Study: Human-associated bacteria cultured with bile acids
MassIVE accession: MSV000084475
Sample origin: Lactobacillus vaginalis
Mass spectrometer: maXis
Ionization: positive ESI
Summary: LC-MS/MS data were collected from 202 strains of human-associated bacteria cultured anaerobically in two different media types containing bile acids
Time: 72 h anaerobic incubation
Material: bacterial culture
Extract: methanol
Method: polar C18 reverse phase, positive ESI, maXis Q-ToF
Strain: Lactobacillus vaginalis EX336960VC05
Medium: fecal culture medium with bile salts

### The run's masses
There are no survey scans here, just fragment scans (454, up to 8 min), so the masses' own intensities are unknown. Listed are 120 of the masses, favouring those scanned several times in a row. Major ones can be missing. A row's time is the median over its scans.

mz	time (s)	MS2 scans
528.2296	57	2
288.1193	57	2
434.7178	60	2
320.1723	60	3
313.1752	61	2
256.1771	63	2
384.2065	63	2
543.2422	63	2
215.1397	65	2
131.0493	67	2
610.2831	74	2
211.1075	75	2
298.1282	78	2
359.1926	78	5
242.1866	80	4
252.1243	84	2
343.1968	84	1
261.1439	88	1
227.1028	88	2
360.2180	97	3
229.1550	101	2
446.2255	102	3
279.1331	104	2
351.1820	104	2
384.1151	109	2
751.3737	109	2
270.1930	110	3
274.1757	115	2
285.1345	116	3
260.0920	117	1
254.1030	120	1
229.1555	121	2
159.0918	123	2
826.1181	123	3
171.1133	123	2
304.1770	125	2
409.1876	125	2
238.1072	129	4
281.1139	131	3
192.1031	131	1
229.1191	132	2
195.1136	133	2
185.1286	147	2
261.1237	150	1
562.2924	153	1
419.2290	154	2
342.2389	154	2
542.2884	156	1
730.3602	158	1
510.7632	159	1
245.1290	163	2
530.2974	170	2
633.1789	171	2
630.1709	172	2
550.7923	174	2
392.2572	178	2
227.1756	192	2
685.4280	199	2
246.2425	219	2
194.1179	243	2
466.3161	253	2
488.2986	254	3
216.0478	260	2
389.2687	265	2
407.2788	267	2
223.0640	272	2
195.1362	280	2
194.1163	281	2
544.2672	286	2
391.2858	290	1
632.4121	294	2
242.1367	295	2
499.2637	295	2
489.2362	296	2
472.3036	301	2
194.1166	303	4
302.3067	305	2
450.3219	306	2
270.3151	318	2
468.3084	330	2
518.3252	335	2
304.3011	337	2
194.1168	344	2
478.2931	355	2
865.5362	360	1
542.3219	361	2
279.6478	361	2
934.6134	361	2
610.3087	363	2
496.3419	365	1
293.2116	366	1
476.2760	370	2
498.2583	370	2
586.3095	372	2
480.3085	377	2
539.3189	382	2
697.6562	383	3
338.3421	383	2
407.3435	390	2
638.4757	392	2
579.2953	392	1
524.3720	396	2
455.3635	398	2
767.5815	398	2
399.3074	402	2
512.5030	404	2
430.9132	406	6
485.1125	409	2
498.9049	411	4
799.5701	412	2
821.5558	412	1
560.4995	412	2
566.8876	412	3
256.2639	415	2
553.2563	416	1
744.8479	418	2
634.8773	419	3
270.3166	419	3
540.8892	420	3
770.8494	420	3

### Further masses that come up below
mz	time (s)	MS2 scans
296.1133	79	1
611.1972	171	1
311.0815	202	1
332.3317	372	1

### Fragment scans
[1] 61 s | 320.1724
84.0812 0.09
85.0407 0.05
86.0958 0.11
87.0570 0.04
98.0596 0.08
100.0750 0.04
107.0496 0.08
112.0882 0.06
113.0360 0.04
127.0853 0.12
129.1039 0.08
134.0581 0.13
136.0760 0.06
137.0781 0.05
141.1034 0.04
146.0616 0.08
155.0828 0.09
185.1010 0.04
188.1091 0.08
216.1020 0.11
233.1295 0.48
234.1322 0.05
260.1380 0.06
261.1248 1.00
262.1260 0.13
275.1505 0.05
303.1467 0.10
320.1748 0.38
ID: [M+H]+ of C15H21N5O3; a weak lead is N=C(N)NCCCC1NC(=O)C(Cc2ccc(O)cc2)NC1=O or something close to it.
Annotated peaks: m/z 84.0812 C5H10N+ | m/z 85.0407 C3H5N2O+ | m/z 86.0958 C5H12N+ | m/z 98.0596 C5H8NO+ | m/z 107.0496 C7H7O+ | m/z 134.0581 C6H6N4+• | m/z 136.0760 C8H10NO+ | m/z 141.1034 C7H13N2O+ | m/z 216.1020 C13H14NO2+ | m/z 233.1295 C13H17N2O2+ (loss of C2H5N3O) | m/z 261.1248 C14H17N2O3+ (loss of CH5N3) | m/z 275.1505 C14H19N4O2+ (loss of CH3NO) | m/z 303.1467 C15H19N4O3+ (loss of NH3) | m/z 320.1748 precursor

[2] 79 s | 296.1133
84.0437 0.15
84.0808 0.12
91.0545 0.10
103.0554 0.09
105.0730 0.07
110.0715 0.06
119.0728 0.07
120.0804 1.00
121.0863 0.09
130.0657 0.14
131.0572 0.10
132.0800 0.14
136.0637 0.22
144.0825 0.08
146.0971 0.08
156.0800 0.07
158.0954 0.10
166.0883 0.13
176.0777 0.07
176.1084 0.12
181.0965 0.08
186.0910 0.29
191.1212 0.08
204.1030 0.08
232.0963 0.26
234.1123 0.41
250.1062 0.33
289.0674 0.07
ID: [M+H]+ of C14H17NO6; a weak lead is 2-[[(1R)-1-carboxy-2-phenylethyl]amino]pentanedioic acid, O=C(O)CCC(NC(Cc1ccccc1)C(=O)O)C(=O)O or something close to it.
Possible structures for C14H17NO6 [M+H]+ (probability): 0.28 2-[[(1R)-1-carboxy-2-phenylethyl]amino]pentanedioic acid, O=C(O)CCC(NC(Cc1ccccc1)C(=O)O)C(=O)O | 0.72 not listed
Annotated peaks: m/z 84.0437 C4H6NO+ | m/z 84.0808 C5H10N+ | m/z 91.0545 C7H7+ | m/z 103.0554 C8H7+ | m/z 120.0804 C8H10N+ | m/z 130.0657 C9H8N+ | m/z 146.0971 C10H12N+ | m/z 186.0910 C12H12NO+ | m/z 204.1030 C12H14NO2+ (loss of C2H4O4) | m/z 232.0963 C13H14NO3+ (loss of CH2O2 + H2O) | m/z 234.1123 C13H16NO3+ (loss of CH2O3)

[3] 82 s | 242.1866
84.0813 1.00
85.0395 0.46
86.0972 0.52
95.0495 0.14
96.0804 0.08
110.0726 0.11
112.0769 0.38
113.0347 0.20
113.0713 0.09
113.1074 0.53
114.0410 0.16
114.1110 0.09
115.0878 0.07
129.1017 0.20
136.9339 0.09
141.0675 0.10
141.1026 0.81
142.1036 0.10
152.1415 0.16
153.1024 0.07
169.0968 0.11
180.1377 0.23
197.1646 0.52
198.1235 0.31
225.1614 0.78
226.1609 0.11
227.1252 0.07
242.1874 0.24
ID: C12H24N3O2+; most likely C12H23N3O2 as [M+H]+. No structure assigned. Class: Carboxylic acids and derivatives.
Possible structures for C12H23N3O2 [M+H]+ (probability): 0.27 3-(4-aminobutyl)-6-(2-methylpropyl)piperazine-2,5-dione, CC(C)CC1NC(=O)C(CCCCN)NC1=O | 0.08 3-(4-aminobutyl)-6-[(2S)-butan-2-yl]piperazine-2,5-dione, CCC(C)C1NC(=O)C(CCCCN)NC1=O (in silico) | 0.65 not listed
Annotated peaks: m/z 84.0813 C5H10N+ | m/z 85.0395 C3H5N2O+ | m/z 86.0972 C5H12N+ | m/z 95.0495 C6H7O+ | m/z 96.0804 C6H10N+ | m/z 113.0347 C4H5N2O2+ | m/z 113.0713 C5H9N2O+ | m/z 113.1074 C6H13N2+ | m/z 115.0878 C5H11N2O+ | m/z 129.1017 C6H13N2O+ | m/z 141.1026 C7H13N2O+ | m/z 153.1024 C8H13N2O+ (loss of C4H11NO) | m/z 169.0968 C8H13N2O2+ (loss of C4H11N) | m/z 180.1377 C11H18NO+ (loss of CH6N2O) | m/z 197.1646 C11H21N2O+ (loss of CH3NO) | m/z 198.1235 C9H16N3O2+ (loss of C3H8) | m/z 225.1614 C12H21N2O2+ (loss of NH3) | m/z 242.1874 precursor

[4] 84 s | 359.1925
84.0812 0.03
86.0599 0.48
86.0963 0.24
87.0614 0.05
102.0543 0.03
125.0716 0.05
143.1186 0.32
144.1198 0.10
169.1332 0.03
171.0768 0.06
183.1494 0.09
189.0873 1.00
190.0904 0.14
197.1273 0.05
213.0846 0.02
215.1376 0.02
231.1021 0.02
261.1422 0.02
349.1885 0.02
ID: C15H27N4O6+; most likely C15H26N4O6 as [M+H]+. No structure assigned. Class: Carboxylic acids and derivatives.
Possible structures for C15H26N4O6 [M+H]+ (probability): 0.10 CC(C)CC(NC(=O)CN)C(=O)N1CC(O)CC1C(=O)NCC(=O)O (in silico) | 0.04 CCC(C)C(NC(=O)CN)C(=O)N1CC(O)CC1C(=O)NCC(=O)O (in silico) | 0.86 not listed
Annotated peaks: m/z 86.0599 C4H8NO+ | m/z 86.0963 C5H12N+ | m/z 125.0716 C6H9N2O+ | m/z 143.1186 C7H15N2O+ | m/z 171.0768 C7H11N2O3+ | m/z 183.1494 C10H19N2O+ | m/z 189.0873 C7H13N2O4+

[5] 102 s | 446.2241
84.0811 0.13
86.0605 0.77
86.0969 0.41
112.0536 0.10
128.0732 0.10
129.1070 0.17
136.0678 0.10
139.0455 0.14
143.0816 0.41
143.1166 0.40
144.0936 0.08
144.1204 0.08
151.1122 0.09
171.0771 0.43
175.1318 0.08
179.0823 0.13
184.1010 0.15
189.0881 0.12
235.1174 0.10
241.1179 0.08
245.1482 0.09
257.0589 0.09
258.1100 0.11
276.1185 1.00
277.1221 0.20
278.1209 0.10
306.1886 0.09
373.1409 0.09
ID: C18H32N5O8+; most likely C18H31N5O8 as [M+H]+. No structure assigned. This scan alone may not settle the call.
Possible structures for C18H31N5O8 [M+H]+ (probability): 0.07 CC(C)CC(NC(=O)CN)C(=O)N1CC(O)CC1C(=O)NCC(=O)NC(CO)C(=O)O (in silico) | 0.03 CCC(C)C(NC(=O)CN)C(=O)N1CC(O)CC1C(=O)NCC(=O)NC(CO)C(=O)O (in silico) | 0.90 not listed
Annotated peaks: m/z 84.0811 C5H10N+ | m/z 86.0605 C4H8NO+ | m/z 86.0969 C5H12N+ | m/z 143.0816 C6H11N2O2+ | m/z 151.1122 C10H15O+ | m/z 171.0771 C7H11N2O3+ | m/z 179.0823 C9H11N2O2+ | m/z 189.0881 C7H13N2O4+ | m/z 235.1174 C10H19O6+ | m/z 241.1179 C11H17N2O4+ | m/z 258.1100 C10H16N3O5+ | m/z 276.1185 C10H18N3O6+

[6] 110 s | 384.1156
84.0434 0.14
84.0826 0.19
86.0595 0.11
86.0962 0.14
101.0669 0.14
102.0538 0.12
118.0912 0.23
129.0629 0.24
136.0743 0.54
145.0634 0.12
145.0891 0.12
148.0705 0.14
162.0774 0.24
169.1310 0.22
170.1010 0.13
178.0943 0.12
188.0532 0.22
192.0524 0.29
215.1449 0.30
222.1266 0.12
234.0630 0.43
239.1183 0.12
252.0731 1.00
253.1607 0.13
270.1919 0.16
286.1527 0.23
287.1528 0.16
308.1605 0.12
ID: [M+H]+ of C14H17N5O8; probably S-N6-succinyladenosine, O=C(O)CC(Nc1ncnc2c1ncn2C1OC(CO)C(O)C1O)C(=O)O or a near isomer.
Possible structures for C14H17N5O8 [M+H]+ (probability): 0.45 S-N6-succinyladenosine, O=C(O)CC(Nc1ncnc2c1ncn2C1OC(CO)C(O)C1O)C(=O)O | 0.14 Nc1nc2c(c(=O)[nH]1)n(CC=CC(=O)O)c(=O)n2C1OC(CO)C(O)C1O | 0.41 not listed
Annotated peaks: m/z 86.0595 C4H8NO+ | m/z 86.0962 C5H12N+ | m/z 136.0743 C6H8N4+• | m/z 145.0634 C8H7N3+• | m/z 145.0891 C10H11N+• | m/z 162.0774 C7H8N5+ | m/z 192.0524 C7H6N5O2+ | m/z 234.0630 C9H8N5O3+ | m/z 252.0731 C9H10N5O4+

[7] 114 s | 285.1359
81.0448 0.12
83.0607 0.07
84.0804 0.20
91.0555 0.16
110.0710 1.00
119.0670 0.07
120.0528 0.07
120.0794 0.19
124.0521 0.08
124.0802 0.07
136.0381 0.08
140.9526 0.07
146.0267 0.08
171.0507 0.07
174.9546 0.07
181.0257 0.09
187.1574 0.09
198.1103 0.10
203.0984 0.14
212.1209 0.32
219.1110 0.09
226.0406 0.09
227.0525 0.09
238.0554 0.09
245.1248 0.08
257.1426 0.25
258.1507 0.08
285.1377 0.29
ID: C15H17N4O2+; most likely C15H16N4O2 as [M+H]+. No structure assigned. This scan alone may not settle the call.
Possible structures for C15H16N4O2 [M+H]+ (probability): 0.28 CYCLO(-HIS-PHE), O=C1NC(Cc2cnc[nH]2)C(=O)NC1Cc1ccccc1 | 0.03 3-benzyl-1-(1-methylpyrazol-3-yl)piperazine-2,5-dione, Cn1ccc(N2CC(=O)NC(Cc3ccccc3)C2=O)n1 | 0.69 not listed
Annotated peaks: m/z 81.0448 C4H5N2+ | m/z 83.0607 C4H7N2+ | m/z 84.0804 C5H10N+ | m/z 110.0710 C5H8N3+ | m/z 285.1377 precursor

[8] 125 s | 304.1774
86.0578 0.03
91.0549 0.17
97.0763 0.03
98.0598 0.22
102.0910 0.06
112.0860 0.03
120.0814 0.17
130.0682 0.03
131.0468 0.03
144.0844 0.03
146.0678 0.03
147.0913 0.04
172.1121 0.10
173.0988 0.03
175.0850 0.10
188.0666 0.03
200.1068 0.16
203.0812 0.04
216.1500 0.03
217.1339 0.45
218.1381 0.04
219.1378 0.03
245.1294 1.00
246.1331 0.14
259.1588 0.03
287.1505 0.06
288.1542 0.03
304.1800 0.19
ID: [M+H]+ of C15H21N5O2; probably N=C(N)NCCCC1NC(=O)C(Cc2ccccc2)NC1=O or a near isomer. Class: Carboxylic acids and derivatives.
Annotated peaks: m/z 91.0549 C7H7+ | m/z 98.0598 C5H8NO+ | m/z 102.0910 C5H12NO+ | m/z 120.0814 C8H10N+ | m/z 172.1121 C12H14N+ | m/z 200.1068 C13H14NO+ | m/z 203.0812 C11H11N2O2+ | m/z 217.1339 C13H17N2O+ (loss of C2H5N3O) | m/z 245.1294 C14H17N2O2+ (loss of CH5N3) | m/z 287.1505 C15H19N4O2+ (loss of NH3) | m/z 304.1800 precursor

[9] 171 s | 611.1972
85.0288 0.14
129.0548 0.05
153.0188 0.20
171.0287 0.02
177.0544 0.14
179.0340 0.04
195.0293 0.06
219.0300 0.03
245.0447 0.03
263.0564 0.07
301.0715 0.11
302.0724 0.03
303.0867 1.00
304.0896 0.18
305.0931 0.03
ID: [M+H]+ of C28H34O15; a weak lead is Hesperidin, COc1ccc(C2CC(=O)c3c(O)cc(OC4OC(COC5OC(C)C(O)C(O)C5O)C(O)C(O)C4O)cc3O2)cc1O or something close to it. Class: Flavonoids.
Annotated peaks: m/z 85.0288 C4H5O2+ | m/z 129.0548 C6H9O3+ | m/z 153.0188 C7H5O4+ | m/z 177.0544 C10H9O3+ | m/z 179.0340 C9H7O4+ | m/z 195.0293 C9H7O5+ | m/z 263.0564 C13H11O6+ | m/z 301.0715 C16H13O6+ | m/z 303.0867 C16H15O6+

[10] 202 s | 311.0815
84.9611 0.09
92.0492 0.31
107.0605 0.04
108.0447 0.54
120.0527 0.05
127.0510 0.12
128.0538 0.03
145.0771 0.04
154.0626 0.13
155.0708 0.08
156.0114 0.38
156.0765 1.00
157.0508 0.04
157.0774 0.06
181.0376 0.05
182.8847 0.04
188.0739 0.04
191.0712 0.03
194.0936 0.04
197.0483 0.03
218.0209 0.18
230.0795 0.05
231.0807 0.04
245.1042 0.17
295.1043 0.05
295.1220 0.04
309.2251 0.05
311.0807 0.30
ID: Tentative: Sulfadimethoxine (C12H14N4O4S, [M+H]+), COc1cc(NS(=O)(=O)c2ccc(N)cc2)nc(OC)n1, or a close isomer. Could also be Sulfadoxine (COc1ncnc(NS(=O)(=O)c2ccc(N)cc2)c1OC). Class: Benzenoids / Benzene and substituted derivatives.
Annotated peaks: m/z 92.0492 C6H6N+ | m/z 108.0447 C6H6NO+ | m/z 127.0510 C5H7N2O2+ | m/z 154.0626 C8H10O3+• | m/z 155.0708 C8H11O3+ | m/z 156.0114 C6H6NO2S+ | m/z 156.0765 C6H10N3O2+ | m/z 245.1042 C12H13N4O2+ (loss of H2O2S) | m/z 311.0807 precursor

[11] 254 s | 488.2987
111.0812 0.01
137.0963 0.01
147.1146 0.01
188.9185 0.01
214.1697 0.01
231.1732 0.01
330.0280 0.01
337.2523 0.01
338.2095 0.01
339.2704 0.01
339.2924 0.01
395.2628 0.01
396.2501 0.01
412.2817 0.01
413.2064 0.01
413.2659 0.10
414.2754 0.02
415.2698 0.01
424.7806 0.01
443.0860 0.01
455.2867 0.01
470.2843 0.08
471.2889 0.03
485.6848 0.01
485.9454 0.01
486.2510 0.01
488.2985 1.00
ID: [M+Na]+ of C26H43NO6; probably glycocholic acid, CC(CCC(=O)NCC(=O)O)C1CCC2C3C(O)CC4CC(O)CCC4(C)C3CC(O)C12C or a near isomer. Class: Steroids and steroid derivatives.
Possible structures for C26H43NO6 [M+Na]+ (probability): 0.37 glycocholic acid, CC(CCC(=O)NCC(=O)O)C1CCC2C3C(O)CC4CC(O)CCC4(C)C3CC(O)C12C | 0.11 CC(CCC(=O)NCC(=O)O)C1CCC2C3CC(O)C4CC(O)CCC4(C)C3CC(O)C12C | 0.05 CC(CCC(=O)NCC(=O)O)C1CCC2C3(O)CCC4CC(O)CCC4(C)C3CC(O)C12C | 0.47 not listed
Annotated peaks: m/z 111.0812 C7H11O+ | m/z 137.0963 C9H13O+ | m/z 231.1732 C14H24NaO+ | m/z 338.2095 C20H29NNaO2+ | m/z 339.2704 C24H35O+ | m/z 396.2501 C23H35NNaO3+ (loss of C3H8O3) | m/z 412.2817 C24H39NNaO3+ (loss of C2H4O3) | m/z 413.2659 C24H38NaO4+ (loss of C2H5NO2) | m/z 488.2985 precursor

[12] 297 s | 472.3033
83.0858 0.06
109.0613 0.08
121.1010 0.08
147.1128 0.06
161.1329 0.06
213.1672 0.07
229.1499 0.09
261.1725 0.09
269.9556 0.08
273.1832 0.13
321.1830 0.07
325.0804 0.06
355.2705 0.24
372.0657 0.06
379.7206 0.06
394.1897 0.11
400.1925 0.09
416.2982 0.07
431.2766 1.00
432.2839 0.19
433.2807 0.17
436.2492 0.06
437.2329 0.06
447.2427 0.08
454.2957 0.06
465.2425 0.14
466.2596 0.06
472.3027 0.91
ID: [M+Na]+ of C26H43NO5; probably glycodeoxycholic acid, CC(CCC(=O)NCC(=O)O)C1CCC2C3CCC4CC(O)CCC4(C)C3CC(O)C12C or a near isomer. This scan alone may not settle the call.
Possible structures for C26H43NO5 [M+Na]+ (probability): 0.28 glycodeoxycholic acid, CC(CCC(=O)NCC(=O)O)C1CCC2C3CCC4CC(O)CCC4(C)C3CC(O)C12C | 0.04 Glycohyodeoxycholic acid, CC(CCC(=O)NCC(=O)O)C1CCC2C3CC(O)C4CC(O)CCC4(C)C3CCC12C | 0.04 CC(CCC(=O)O)C1CCC2C3CCC4CC(OC(=O)CN)CCC4(C)C3CC(O)C12C | 0.64 not listed
Annotated peaks: m/z 83.0858 C6H11+ | m/z 121.1010 C9H13+ | m/z 161.1329 C12H17+ | m/z 273.1832 C16H26NaO2+ | m/z 431.2766 C24H40NaO5+ (loss of C2H3N) | m/z 432.2839 C24H41NaO5+• | m/z 454.2957 C26H41NNaO4+ (loss of H2O) | m/z 472.3027 precursor

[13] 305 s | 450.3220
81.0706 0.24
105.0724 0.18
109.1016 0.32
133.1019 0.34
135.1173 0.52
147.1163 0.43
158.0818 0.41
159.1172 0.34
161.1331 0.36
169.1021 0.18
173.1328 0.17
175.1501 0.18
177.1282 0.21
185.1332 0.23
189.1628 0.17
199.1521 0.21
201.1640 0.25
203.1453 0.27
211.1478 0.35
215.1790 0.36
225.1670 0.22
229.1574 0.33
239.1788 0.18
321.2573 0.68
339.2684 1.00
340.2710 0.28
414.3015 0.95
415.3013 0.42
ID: Appears at about the same time as scan 12, and together they fit one molecule, C26H43NO5, as [M+Na]+ there and [M+H]+ here. From this scan alone: Glycoursodeoxycholic acid, CC(CCC(=O)NCC(=O)O)C1CCC2C3C(O)CC4CC(O)CCC4(C)C3CCC12C or a close isomer (C26H43NO5, [M+H]+). Class: Steroids and steroid derivatives.
Possible structures for C26H43NO5 [M+H]+ (probability): 0.35 Glycoursodeoxycholic acid, CC(CCC(=O)NCC(=O)O)C1CCC2C3C(O)CC4CC(O)CCC4(C)C3CCC12C | 0.10 glycodeoxycholic acid, CC(CCC(=O)NCC(=O)O)C1CCC2C3CCC4CC(O)CCC4(C)C3CC(O)C12C | 0.05 Glycohyodeoxycholic acid, CC(CCC(=O)NCC(=O)O)C1CCC2C3CC(O)C4CC(O)CCC4(C)C3CCC12C | 0.50 not listed
Annotated peaks: m/z 81.0706 C6H9+ | m/z 109.1016 C8H13+ | m/z 133.1019 C10H13+ | m/z 135.1173 C10H15+ | m/z 147.1163 C11H15+ | m/z 158.0818 C7H12NO3+ | m/z 159.1172 C12H15+ | m/z 161.1331 C12H17+ | m/z 169.1021 C13H13+ | m/z 173.1328 C13H17+ | m/z 177.1282 C12H17O+ | m/z 185.1332 C14H17+ | m/z 201.1640 C15H21+ | m/z 211.1478 C16H19+ | m/z 215.1790 C16H23+ | m/z 239.1788 C18H23+ | m/z 321.2573 C24H33+ | m/z 339.2684 C24H35O+ | m/z 414.3015 C26H40NO3+ (loss of 2 H2O)

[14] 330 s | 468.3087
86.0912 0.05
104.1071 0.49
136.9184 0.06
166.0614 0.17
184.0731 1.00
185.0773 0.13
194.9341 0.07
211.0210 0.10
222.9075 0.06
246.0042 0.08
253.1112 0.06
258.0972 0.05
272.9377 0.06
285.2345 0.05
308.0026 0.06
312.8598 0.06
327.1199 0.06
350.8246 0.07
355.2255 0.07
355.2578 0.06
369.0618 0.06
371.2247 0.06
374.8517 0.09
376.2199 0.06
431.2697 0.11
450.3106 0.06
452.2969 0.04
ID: Level 3: LPC 14:0 | C22H46NO7P | [M+H]+. Branching and the place of the chain on the backbone are not determined.
Annotated peaks: m/z 104.1071 C5H14NO+ | m/z 184.0731 C5H15NO4P+ | m/z 355.2255 C16H36O6P+

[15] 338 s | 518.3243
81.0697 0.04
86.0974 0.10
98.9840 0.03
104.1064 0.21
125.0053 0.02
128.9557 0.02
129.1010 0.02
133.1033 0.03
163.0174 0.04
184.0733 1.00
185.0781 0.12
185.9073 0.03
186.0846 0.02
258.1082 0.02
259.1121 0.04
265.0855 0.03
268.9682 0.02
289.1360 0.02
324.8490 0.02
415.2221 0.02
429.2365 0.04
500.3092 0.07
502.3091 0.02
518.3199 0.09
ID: Level 3: LPC 18:3 | C26H48NO7P | [M+H]+.
Annotated peaks: m/z 81.0697 C6H9+ | m/z 86.0974 C5H12N+ | m/z 104.1064 C5H14NO+ | m/z 184.0733 C5H15NO4P+ | m/z 259.1121 C19H15O+ | m/z 518.3199 precursor

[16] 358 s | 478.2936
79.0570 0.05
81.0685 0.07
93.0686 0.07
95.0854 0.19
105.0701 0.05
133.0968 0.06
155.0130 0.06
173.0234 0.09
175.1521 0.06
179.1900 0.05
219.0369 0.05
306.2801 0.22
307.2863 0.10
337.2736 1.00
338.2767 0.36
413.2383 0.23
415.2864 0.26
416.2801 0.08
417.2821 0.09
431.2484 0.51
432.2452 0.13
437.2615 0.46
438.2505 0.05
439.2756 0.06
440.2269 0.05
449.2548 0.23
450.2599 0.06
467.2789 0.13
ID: LPE 18:2, C23H44NO7P, [M+H]+; lysophosphatidylethanolamine by its class-specific fragments. Double-bond position and branching are not determined.
Annotated peaks: m/z 95.0854 C7H11+ | m/z 105.0701 C8H9+ | m/z 306.2801 C20H36NO+ | m/z 337.2736 C21H37O3+

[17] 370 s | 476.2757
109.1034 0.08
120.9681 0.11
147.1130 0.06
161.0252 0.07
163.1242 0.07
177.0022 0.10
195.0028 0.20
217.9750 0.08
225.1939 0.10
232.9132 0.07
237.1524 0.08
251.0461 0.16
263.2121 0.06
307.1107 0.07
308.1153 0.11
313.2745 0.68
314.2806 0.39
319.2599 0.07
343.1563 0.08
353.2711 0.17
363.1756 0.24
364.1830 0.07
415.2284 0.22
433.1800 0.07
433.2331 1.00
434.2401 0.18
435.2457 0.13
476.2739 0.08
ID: Probably LPE 16:0, C21H44NO7P, as [M+Na]+.
Annotated peaks: m/z 120.9681 C2H2O4P+ | m/z 195.0028 C3H9NaO6P+ | m/z 313.2745 C19H37O3+ | m/z 319.2599 C19H36NaO2+ | m/z 433.2331 C19H39NaO7P+ (loss of C2H5N) | m/z 476.2739 precursor

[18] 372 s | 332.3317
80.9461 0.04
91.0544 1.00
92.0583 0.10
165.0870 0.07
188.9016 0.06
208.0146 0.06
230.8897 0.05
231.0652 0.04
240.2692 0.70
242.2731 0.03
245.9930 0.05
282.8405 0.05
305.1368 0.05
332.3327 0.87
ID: [M]+ of C23H42N; a weak lead is Benzyl-dimethyl-tetradecylammonium, CCCCCCCCCCCCCC[N+](C)(C)Cc1ccccc1 or something close to it. Class: Benzene and substituted derivatives. This scan alone may not settle the call.
Annotated peaks: m/z 91.0544 C7H7+ | m/z 240.2692 C16H34N+ (loss of C7H8) | m/z 332.3327 precursor

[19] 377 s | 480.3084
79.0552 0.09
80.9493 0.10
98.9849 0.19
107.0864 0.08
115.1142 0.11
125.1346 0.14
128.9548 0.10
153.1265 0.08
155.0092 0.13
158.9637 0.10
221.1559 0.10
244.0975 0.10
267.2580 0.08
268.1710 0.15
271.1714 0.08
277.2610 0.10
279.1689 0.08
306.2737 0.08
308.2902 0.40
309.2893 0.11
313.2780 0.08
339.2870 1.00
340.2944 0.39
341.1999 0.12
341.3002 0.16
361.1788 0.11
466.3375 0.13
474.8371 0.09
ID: Lipid: LPE 18:1 (C23H46NO7P, [M+H]+). Double-bond position and branching are not determined.
Annotated peaks: m/z 79.0552 C6H7+ | m/z 98.9849 H4O4P+ | m/z 107.0864 C8H11+

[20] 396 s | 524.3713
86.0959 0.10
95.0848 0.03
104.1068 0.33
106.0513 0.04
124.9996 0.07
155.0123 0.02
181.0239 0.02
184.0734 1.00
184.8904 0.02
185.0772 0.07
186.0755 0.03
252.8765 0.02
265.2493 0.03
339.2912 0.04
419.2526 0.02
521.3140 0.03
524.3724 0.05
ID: lysophosphatidylcholine; LPC 18:0; C26H54NO7P; [M+H]+.
Annotated peaks: m/z 86.0959 C5H12N+ | m/z 104.1068 C5H14NO+ | m/z 124.9996 C2H6O4P+ | m/z 184.0734 C5H15NO4P+ | m/z 339.2912 C21H39O3+ | m/z 524.3724 precursor

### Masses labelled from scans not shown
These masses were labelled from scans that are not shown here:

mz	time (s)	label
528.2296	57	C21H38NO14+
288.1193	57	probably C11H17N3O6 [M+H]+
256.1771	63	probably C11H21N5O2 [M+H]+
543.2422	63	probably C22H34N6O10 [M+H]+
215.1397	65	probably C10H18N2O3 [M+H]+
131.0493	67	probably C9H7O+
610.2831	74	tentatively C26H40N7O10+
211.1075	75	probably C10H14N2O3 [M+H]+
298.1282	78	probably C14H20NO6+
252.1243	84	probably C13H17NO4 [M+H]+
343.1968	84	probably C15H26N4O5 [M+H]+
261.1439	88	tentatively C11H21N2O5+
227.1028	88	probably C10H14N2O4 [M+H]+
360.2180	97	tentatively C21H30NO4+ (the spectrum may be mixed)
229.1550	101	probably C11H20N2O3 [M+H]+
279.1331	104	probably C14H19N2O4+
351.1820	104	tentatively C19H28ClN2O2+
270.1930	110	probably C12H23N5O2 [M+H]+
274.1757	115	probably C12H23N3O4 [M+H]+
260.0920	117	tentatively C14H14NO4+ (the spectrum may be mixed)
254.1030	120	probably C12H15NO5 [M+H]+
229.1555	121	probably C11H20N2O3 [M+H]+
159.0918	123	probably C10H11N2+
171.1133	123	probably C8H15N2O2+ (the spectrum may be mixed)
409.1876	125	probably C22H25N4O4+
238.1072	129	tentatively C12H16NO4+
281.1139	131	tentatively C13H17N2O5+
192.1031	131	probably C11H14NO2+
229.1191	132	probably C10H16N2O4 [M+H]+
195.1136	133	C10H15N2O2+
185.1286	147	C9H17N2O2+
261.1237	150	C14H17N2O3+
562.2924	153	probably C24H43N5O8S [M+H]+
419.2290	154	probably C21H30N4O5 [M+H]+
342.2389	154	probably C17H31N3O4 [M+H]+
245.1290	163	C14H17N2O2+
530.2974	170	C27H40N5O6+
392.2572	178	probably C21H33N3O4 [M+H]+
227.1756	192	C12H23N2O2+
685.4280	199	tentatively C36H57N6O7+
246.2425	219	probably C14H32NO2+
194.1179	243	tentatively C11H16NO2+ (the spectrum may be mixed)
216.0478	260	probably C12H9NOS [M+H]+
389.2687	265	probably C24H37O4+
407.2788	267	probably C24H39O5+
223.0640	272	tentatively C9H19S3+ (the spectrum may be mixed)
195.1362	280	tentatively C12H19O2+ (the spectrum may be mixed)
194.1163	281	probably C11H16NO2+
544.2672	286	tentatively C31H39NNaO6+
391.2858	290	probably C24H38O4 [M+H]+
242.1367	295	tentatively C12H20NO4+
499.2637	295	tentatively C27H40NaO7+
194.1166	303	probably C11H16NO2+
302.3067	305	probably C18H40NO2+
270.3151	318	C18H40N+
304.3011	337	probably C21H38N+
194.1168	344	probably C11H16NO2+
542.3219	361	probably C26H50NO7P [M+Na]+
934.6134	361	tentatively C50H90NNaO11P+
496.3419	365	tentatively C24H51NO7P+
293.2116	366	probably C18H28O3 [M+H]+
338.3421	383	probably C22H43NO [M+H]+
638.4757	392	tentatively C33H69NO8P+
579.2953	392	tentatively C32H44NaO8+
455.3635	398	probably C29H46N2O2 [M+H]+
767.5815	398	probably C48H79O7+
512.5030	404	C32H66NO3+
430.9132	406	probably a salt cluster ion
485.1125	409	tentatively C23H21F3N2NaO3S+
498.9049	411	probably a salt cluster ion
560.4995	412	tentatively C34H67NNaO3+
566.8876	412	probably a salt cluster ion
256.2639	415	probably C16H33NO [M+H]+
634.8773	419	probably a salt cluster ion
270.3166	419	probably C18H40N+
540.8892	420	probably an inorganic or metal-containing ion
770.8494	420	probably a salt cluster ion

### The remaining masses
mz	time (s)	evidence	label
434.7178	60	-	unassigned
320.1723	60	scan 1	tentatively N=C(N)NCCCC1NC(=O)C(Cc2ccc(O)cc2)NC1=O or an isomer, C15H21N5O3 [M+H]+
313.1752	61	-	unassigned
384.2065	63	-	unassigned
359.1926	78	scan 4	probably C15H26N4O6 [M+H]+
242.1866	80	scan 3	probably C12H23N3O2 [M+H]+
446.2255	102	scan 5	probably C18H31N5O8 [M+H]+
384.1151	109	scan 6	likely S-N6-succinyladenosine or an isomer, C14H17N5O8 [M+H]+
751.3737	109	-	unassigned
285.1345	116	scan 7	probably C15H16N4O2 [M+H]+
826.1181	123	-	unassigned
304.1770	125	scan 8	likely N=C(N)NCCCC1NC(=O)C(Cc2ccccc2)NC1=O or an isomer, C15H21N5O2 [M+H]+
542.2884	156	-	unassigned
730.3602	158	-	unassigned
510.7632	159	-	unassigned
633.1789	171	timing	probably [M+Na]+ of the molecule that gives 611.1972 (tentatively Hesperidin or an isomer)
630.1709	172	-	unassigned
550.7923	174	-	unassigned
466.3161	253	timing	probably [M+H]+ of the molecule that gives 488.2986 (likely glycocholic acid or an isomer)
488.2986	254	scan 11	likely glycocholic acid or an isomer, C26H43NO6 [M+Na]+
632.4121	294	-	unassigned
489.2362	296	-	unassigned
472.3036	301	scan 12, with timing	likely glycodeoxycholic acid or an isomer, C26H43NO5 [M+Na]+, though it may just be [M+Na]+ of the molecule that gives 450.3219 (Glycoursodeoxycholic acid or an isomer)
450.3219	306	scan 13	Glycoursodeoxycholic acid or an isomer, C26H43NO5 [M+H]+
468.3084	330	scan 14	LPC 14:0, C22H46NO7P [M+H]+
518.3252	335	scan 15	LPC 18:3, C26H48NO7P [M+H]+
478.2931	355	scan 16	LPE 18:2, C23H44NO7P [M+H]+
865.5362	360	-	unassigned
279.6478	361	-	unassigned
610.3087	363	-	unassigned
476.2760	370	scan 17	likely LPE 16:0, C21H44NO7P [M+Na]+
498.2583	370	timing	probably [M+2Na-H]+ of the molecule that gives 476.2760 (likely LPE 16:0)
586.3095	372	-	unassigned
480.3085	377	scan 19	LPE 18:1, C23H46NO7P [M+H]+
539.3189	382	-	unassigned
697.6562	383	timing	probably [2M+Na]+ of the molecule that gives 338.3421 (C22H43NO)
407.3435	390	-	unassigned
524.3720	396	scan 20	LPC 18:0, C26H54NO7P [M+H]+
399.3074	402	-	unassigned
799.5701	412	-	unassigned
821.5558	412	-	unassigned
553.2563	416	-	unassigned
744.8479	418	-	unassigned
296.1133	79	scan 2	tentatively 2-[[(1R)-1-carboxy-2-phenylethyl]amino]pentanedioic acid or an isomer, C14H17NO6 [M+H]+
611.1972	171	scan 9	tentatively Hesperidin or an isomer, C28H34O15 [M+H]+
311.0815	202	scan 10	tentatively Sulfadimethoxine or an isomer, C12H14N4O4S [M+H]+, often an added standard
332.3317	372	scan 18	tentatively Benzyl-dimethyl-tetradecylammonium or an isomer, C23H42N [M]+, usually a lab contaminant

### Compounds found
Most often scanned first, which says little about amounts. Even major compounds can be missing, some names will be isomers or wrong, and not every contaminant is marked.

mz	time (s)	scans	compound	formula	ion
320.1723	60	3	tentatively N=C(N)NCCCC1NC(=O)C(Cc2ccc(O)cc2)NC1=O or an isomer	C15H21N5O3	[M+H]+
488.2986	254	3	likely glycocholic acid or an isomer	C26H43NO6	[M+Na]+
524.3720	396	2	LPC 18:0	C26H54NO7P	[M+H]+
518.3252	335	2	LPC 18:3	C26H48NO7P	[M+H]+
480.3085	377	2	LPE 18:1	C23H46NO7P	[M+H]+
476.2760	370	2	likely LPE 16:0	C21H44NO7P	[M+Na]+
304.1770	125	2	likely N=C(N)NCCCC1NC(=O)C(Cc2ccccc2)NC1=O or an isomer	C15H21N5O2	[M+H]+
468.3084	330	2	LPC 14:0	C22H46NO7P	[M+H]+
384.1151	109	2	likely S-N6-succinyladenosine or an isomer	C14H17N5O8	[M+H]+
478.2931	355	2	LPE 18:2	C23H44NO7P	[M+H]+
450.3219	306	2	Glycoursodeoxycholic acid or an isomer	C26H43NO5	[M+H]+
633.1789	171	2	tentatively Hesperidin or an isomer	C28H34O15	probably [M+Na]+
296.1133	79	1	tentatively 2-[[(1R)-1-carboxy-2-phenylethyl]amino]pentanedioic acid or an isomer	C14H17NO6	[M+H]+
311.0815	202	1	tentatively Sulfadimethoxine or an isomer, often an added standard	C12H14N4O4S	[M+H]+
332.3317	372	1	tentatively Benzyl-dimethyl-tetradecylammonium or an isomer, usually a lab contaminant	C23H42N	[M]+